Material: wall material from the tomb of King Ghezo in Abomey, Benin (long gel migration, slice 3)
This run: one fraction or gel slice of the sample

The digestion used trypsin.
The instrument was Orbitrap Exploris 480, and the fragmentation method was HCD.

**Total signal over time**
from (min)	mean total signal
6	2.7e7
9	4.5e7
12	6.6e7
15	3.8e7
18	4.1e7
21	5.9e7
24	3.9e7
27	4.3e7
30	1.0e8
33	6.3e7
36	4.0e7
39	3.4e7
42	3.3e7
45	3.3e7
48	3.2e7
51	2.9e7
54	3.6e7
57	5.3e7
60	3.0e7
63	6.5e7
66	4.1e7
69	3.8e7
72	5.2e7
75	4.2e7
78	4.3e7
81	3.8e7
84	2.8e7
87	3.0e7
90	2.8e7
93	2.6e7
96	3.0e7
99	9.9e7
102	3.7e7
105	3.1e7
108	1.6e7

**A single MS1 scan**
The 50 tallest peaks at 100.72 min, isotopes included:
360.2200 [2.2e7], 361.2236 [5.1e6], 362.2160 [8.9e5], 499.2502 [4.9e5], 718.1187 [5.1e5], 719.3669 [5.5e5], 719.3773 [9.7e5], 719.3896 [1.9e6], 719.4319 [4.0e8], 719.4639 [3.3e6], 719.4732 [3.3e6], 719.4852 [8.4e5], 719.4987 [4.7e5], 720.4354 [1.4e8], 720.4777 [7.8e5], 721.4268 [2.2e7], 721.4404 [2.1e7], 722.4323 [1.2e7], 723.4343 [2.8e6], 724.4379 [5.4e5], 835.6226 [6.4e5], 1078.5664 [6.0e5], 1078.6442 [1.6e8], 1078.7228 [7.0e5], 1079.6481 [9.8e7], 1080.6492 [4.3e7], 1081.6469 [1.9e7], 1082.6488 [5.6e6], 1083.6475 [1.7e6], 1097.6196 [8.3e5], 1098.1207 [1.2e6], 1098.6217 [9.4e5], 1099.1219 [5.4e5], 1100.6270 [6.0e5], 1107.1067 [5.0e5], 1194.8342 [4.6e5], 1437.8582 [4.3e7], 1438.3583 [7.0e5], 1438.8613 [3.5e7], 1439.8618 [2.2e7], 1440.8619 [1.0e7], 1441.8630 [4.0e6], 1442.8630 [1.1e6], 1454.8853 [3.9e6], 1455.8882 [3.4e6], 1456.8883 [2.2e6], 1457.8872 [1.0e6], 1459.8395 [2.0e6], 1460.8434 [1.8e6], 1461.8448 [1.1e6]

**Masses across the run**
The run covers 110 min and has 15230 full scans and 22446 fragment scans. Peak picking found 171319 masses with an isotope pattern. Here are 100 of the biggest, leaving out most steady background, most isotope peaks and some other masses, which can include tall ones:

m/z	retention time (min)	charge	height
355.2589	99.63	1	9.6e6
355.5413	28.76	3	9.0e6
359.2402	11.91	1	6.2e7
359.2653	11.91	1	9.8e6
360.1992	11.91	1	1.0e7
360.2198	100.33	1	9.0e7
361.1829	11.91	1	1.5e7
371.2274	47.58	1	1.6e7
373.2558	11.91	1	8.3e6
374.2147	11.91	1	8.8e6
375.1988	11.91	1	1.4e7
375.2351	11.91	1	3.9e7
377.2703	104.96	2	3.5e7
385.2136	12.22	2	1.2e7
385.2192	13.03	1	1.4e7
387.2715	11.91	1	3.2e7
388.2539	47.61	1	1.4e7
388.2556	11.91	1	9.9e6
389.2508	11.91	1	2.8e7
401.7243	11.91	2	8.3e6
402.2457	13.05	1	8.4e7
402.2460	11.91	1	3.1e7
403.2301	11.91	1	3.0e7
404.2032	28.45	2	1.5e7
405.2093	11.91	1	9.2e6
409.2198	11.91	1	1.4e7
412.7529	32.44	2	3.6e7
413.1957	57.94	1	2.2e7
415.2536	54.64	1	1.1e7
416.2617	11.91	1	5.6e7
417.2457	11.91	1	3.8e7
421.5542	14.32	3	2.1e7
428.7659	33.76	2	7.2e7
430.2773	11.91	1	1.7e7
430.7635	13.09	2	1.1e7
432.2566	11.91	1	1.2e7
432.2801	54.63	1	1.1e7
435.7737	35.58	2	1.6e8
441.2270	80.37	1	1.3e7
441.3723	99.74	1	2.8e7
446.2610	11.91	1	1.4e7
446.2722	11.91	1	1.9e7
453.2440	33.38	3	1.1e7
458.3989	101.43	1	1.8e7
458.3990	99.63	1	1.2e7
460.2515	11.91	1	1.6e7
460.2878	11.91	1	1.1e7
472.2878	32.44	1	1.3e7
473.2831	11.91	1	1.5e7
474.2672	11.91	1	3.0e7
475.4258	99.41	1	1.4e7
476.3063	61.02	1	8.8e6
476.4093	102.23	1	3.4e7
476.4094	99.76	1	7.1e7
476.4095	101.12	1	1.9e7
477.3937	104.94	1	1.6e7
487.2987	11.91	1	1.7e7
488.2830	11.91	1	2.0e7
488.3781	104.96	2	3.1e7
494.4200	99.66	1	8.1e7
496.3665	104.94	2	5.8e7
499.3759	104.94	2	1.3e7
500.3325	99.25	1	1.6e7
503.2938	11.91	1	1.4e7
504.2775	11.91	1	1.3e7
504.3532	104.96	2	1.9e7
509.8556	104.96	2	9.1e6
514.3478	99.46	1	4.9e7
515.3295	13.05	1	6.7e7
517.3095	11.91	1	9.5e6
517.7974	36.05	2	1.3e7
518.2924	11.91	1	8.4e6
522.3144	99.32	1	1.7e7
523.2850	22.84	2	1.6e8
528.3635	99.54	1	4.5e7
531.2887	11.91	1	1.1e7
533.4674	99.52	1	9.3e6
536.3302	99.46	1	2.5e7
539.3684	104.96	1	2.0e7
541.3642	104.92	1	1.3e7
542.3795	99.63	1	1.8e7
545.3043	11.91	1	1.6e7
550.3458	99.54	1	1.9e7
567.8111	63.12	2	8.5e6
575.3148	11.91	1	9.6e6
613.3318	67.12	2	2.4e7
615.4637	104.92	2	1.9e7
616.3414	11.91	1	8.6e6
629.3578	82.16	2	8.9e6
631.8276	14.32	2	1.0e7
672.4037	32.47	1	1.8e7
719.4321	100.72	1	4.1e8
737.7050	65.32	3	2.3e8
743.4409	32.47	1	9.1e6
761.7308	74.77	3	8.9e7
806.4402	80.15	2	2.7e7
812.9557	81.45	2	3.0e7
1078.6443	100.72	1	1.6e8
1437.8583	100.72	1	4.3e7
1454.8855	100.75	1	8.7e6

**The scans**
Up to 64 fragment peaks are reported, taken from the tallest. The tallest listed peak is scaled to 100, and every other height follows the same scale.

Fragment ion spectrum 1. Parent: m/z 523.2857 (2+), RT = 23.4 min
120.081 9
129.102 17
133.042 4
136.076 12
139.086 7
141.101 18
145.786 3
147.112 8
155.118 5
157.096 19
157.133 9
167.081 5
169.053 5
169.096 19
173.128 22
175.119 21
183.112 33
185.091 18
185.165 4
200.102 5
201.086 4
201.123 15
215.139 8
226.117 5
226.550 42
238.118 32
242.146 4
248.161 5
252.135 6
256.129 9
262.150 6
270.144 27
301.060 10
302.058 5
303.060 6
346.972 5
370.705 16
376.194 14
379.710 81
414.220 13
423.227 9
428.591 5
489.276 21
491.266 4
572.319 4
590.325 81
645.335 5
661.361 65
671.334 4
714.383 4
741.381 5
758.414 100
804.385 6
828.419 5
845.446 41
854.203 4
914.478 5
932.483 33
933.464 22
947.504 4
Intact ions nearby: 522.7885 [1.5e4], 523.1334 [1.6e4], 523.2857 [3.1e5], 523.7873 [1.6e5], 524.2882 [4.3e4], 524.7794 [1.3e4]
First choice: LSSPATLNSR
Conf.: near certain, 99%
Peak labels: 175.12 = y1 | 262.15 = y2 | 376.19 = y3 | 489.28 = y4 | 590.33 = y5 | 661.36 = y6 | 758.41 = y7 | 379.71 = y7²⁺ | 845.45 = y8 | 423.23 = y8²⁺ | 932.48 = y9 | 201.12 = b2 | 572.32 = y5-H2O | 741.38 = y7-NH3 | 370.71 = y7-H2O²⁺ | 828.42 = y8-NH3 | 414.22 = y8-H2O²⁺ | 183.11 = b2-H2O | 270.14 = b3-H2O | 173.13 = a2 | 141.10 = int(PA-CO) | 157.10 = int(SP-CO) | 167.08 = int(SP-H2O) | 169.10 = int(PA) | 185.09 = int(SP) | 215.14 = int(TL) | 238.12 = int(SPA-H2O) | 256.13 = int(SPA)

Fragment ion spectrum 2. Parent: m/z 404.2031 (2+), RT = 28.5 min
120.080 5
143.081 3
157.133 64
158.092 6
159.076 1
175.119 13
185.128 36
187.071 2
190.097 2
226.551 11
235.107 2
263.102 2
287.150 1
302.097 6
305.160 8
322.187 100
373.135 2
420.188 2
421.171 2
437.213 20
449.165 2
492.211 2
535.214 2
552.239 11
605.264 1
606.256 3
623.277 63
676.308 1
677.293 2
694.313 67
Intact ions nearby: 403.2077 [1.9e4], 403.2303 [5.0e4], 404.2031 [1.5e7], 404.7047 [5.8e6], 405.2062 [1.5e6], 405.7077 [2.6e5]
First choice: LAADDFR
Conf.: near certain, 99%
Peak labels: 175.12 = y1 | 322.19 = y2 | 437.21 = y3 | 552.24 = y4 | 623.28 = y5 | 694.31 = y6 | 185.13 = b2 | 158.09 = y1-NH3 | 305.16 = y2-NH3 | 420.19 = y3-NH3 | 535.21 = y4-NH3 | 605.26 = y5-H2O | 606.26 = y5-NH3 | 676.31 = y6-H2O | 677.29 = y6-NH3 | 157.13 = a2 | 143.08 = int(AA) | 159.08 = int(AD-CO) | 187.07 = int(AD) | 235.11 = int(DF-CO) | 263.10 = int(DF) | 302.10 = int(ADD) | 373.14 = int(AADD) | 449.17 = int(ADDF) | 120.08 = imm. F

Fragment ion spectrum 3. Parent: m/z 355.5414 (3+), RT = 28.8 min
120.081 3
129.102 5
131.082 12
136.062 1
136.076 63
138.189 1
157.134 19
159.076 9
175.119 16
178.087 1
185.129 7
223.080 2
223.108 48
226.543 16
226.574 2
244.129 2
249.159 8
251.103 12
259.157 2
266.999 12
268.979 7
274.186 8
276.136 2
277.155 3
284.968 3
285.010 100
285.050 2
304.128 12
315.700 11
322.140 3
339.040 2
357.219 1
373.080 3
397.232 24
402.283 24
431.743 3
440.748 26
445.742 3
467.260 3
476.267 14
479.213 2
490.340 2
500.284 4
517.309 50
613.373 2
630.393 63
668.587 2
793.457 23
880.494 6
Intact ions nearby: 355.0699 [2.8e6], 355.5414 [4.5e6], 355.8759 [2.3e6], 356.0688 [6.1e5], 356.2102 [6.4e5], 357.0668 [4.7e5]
First choice: LASYLDKVR
Conf.: near certain, 99%
Peak labels: 175.12 = y1 | 274.19 = y2 | 402.28 = y3 | 517.31 = y4 | 259.16 = y4²⁺ | 630.39 = y5 | 315.70 = y5²⁺ | 793.46 = y6 | 397.23 = y6²⁺ | 880.49 = y7 | 440.75 = y7²⁺ | 476.27 = y8²⁺ | 185.13 = b2 | 500.28 = y4-NH3 | 431.74 = y7-H2O²⁺ | 467.26 = y8-H2O²⁺ | 157.13 = a2 | 131.08 = int(AS-CO) | 159.08 = int(AS) | 223.11 = int(SY-CO) | 244.13 = int(DK) | 249.16 = int(YL-CO) | 251.10 = int(SY) | 277.16 = int(YL) | 304.13 = int(ASY-H2O) | 322.14 = int(ASY) | 479.21 = int(SYLD) | 136.08 = imm. Y

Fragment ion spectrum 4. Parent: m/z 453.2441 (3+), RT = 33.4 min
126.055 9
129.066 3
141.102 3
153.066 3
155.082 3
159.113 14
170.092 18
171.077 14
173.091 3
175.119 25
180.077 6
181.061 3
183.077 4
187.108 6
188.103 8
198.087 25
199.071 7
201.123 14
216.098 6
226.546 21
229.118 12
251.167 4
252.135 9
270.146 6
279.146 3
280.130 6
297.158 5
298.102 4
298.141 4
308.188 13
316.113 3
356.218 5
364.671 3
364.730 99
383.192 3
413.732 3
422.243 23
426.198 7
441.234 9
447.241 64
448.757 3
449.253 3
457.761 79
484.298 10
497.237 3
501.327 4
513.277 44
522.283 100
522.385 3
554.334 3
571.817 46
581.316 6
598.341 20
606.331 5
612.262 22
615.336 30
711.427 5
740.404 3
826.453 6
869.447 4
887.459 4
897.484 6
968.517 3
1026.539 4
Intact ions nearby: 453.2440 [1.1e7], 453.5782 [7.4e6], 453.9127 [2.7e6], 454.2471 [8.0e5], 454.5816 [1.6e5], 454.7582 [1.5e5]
First choice: QSVEADINGLRR
Conf.: near certain, 99%
Peak labels: 175.12 = y1 | 501.33 = y4 | 251.17 = y4²⁺ | 308.19 = y5²⁺ | 364.73 = y6²⁺ | 422.24 = y7²⁺ | 457.76 = y8²⁺ | 522.28 = y9²⁺ | 571.82 = y10²⁺ | 615.34 = y11²⁺ | 216.10 = b2 | 484.30 = y4-NH3 | 598.34 = y5-NH3 | 711.43 = y6-NH3 | 356.22 = y6-NH3²⁺ | 826.45 = y7-NH3 | 413.73 = y7-NH3²⁺ | 897.48 = y8-NH3 | 448.76 = y8-H2O²⁺ | 449.25 = y8-NH3²⁺ | 1026.54 = y9-NH3 | 513.28 = y9-H2O²⁺ | 606.33 = y11-H2O²⁺ | 198.09 = b2-H2O | 199.07 = b2-NH3 | 297.16 = b3-H2O | 298.14 = b3-NH3 | 426.20 = b4-H2O | 497.24 = b5-H2O | 612.26 = b6-H2O | 188.10 = a2 | 447.24 = precursor-H2O³⁺ | 159.11 = int(SV-CO) | 187.11 = int(SV) | 201.12 = int(VE-CO) | 229.12 = int(VE) | 298.10 = int(EAD-H2O) | 316.11 = int(EAD)

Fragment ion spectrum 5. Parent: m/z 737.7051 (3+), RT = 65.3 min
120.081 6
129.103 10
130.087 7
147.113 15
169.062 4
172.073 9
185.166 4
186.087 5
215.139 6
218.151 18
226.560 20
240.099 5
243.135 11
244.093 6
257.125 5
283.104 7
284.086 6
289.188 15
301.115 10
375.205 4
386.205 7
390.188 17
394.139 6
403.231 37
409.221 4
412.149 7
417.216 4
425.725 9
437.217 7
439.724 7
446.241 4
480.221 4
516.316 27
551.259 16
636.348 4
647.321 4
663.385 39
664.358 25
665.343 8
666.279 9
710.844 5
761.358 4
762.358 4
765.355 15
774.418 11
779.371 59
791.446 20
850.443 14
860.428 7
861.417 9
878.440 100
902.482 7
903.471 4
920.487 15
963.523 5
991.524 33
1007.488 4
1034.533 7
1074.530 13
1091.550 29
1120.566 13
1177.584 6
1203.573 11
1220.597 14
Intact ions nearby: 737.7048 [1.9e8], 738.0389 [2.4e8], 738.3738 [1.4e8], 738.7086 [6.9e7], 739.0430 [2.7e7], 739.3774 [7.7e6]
First choice: LGEHNIDVLEGNEQFINAAK
Conf.: near certain, 99%
Peak labels: 147.11 = y1 | 218.15 = y2 | 289.19 = y3 | 403.23 = y4 | 516.32 = y5 | 663.39 = y6 | 791.45 = y7 | 920.49 = y8 | 1034.53 = y9 | 1091.55 = y10 | 1220.60 = y11 | 437.22 = b4 | 551.26 = b5 | 779.37 = b7 | 390.19 = b7²⁺ | 878.44 = b8 | 439.72 = b8²⁺ | 991.52 = b9 | 1120.57 = b10 | 1177.58 = b11 | 710.84 = b13²⁺ | 129.10 = y1-H2O | 130.09 = y1-NH3 | 386.21 = y4-NH3 | 774.42 = y7-NH3 | 902.48 = y8-H2O | 1074.53 = y10-NH3 | 1203.57 = y11-NH3 | 647.32 = b6-NH3 | 761.36 = b7-H2O | 860.43 = b8-H2O | 861.42 = b8-NH3 | 409.22 = a4 | 850.44 = a8 | 963.52 = a9 | 172.07 = int(GN) | 186.09 = int(NA) | 215.14 = int(LE-CO) | 243.14 = int(LE) | 244.09 = int(NE) | 257.13 = int(NAA) | 283.10 = int(EGN-H2O) | 301.12 = int(EGN) | 375.21 = int(FIN) | 446.24 = int(FINA) | 480.22 = int(HNID) | 120.08 = imm. F

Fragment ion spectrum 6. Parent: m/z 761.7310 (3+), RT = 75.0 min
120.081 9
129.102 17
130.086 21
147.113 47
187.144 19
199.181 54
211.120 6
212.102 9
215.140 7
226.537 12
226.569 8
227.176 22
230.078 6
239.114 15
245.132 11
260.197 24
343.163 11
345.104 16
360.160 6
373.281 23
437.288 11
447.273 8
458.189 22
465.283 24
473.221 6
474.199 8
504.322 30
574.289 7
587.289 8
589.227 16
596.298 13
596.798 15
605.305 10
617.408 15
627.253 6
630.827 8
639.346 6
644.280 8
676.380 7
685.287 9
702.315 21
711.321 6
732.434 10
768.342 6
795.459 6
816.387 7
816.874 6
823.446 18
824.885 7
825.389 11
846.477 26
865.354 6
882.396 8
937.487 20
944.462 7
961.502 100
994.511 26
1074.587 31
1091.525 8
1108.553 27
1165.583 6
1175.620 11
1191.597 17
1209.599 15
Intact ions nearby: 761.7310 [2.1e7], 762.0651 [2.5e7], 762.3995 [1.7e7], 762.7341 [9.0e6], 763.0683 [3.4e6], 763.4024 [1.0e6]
First choice: IITHPNFNGNTLDNDIMLIK
Conf.: near certain, 99%
Peak labels: 147.11 = y1 | 260.20 = y2 | 373.28 = y3 | 187.14 = y3²⁺ | 504.32 = y4 | 617.41 = y5 | 732.43 = y6 | 846.48 = y7 | 961.50 = y8 | 1074.59 = y9 | 227.18 = b2 | 465.28 = b4 | 676.38 = b6 | 823.45 = b7 | 937.49 = b8 | 994.51 = b9 | 1108.55 = b10 | 1209.60 = b11 | 605.31 = b11²⁺ | 129.10 = y1-H2O | 130.09 = y1-NH3 | 447.27 = b4-H2O | 1091.53 = b10-NH3 | 1191.60 = b11-H2O | 596.30 = b11-H2O²⁺ | 824.89 = b15-H2O²⁺ | 825.39 = b15-NH3²⁺ | 199.18 = a2 | 437.29 = a4 | 211.12 = int(TH-CO) | 212.10 = int(PN) | 215.14 = int(IT) | 230.08 = int(DN) | 239.11 = int(TH) | 245.13 = int(IM) | 343.16 = int(LDN) | 345.10 = int(DND) | 360.16 = int(DIM) | 458.19 = int(LDND) | 474.20 = int(NDIM) | 644.28 = int(PNFNGN) | 120.08 = imm. F | 596.80 = b11-H2O²⁺ 13C

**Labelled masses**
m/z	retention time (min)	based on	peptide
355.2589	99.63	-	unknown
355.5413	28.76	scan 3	LASYLDKVR
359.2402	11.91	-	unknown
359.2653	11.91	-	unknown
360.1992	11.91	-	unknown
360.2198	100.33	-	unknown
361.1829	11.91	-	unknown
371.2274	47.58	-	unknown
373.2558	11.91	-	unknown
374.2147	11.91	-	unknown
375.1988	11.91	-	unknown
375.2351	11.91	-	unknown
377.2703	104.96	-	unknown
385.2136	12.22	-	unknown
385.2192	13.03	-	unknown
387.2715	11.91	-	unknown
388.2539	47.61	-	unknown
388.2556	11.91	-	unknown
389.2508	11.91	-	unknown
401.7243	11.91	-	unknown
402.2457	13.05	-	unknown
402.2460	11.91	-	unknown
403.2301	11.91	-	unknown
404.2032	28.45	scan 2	LAADDFR
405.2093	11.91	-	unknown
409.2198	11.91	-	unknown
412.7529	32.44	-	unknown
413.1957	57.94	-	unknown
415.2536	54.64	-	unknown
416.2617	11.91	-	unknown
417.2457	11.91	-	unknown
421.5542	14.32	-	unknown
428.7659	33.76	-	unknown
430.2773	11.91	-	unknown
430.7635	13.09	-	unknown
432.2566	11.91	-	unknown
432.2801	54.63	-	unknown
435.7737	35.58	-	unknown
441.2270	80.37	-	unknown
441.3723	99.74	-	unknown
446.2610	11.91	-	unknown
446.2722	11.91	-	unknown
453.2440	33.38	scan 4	QSVEADINGLRR
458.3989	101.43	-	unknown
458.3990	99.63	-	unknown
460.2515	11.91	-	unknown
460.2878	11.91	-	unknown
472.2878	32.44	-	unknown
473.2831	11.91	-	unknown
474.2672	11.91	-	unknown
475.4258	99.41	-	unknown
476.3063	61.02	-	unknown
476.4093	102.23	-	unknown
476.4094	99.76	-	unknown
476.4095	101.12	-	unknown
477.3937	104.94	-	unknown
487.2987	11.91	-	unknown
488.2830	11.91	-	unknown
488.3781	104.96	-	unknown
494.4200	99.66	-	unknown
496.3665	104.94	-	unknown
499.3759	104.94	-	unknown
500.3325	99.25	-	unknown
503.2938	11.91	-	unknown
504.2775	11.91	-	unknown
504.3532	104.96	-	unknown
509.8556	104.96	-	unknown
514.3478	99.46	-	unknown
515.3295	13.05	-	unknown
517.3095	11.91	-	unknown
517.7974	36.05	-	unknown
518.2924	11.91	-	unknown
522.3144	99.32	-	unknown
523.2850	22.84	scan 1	LSSPATLNSR
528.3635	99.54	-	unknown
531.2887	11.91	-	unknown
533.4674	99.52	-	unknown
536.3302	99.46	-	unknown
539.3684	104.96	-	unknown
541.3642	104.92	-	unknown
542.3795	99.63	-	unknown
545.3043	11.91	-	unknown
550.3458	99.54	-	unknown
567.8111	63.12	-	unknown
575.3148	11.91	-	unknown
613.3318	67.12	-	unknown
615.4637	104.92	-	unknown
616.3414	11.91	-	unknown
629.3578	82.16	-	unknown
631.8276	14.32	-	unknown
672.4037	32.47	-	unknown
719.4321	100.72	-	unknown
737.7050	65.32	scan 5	LGEHNIDVLEGNEQFINAAK
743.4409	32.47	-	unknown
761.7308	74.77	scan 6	IITHPNFNGNTLDNDIMLIK
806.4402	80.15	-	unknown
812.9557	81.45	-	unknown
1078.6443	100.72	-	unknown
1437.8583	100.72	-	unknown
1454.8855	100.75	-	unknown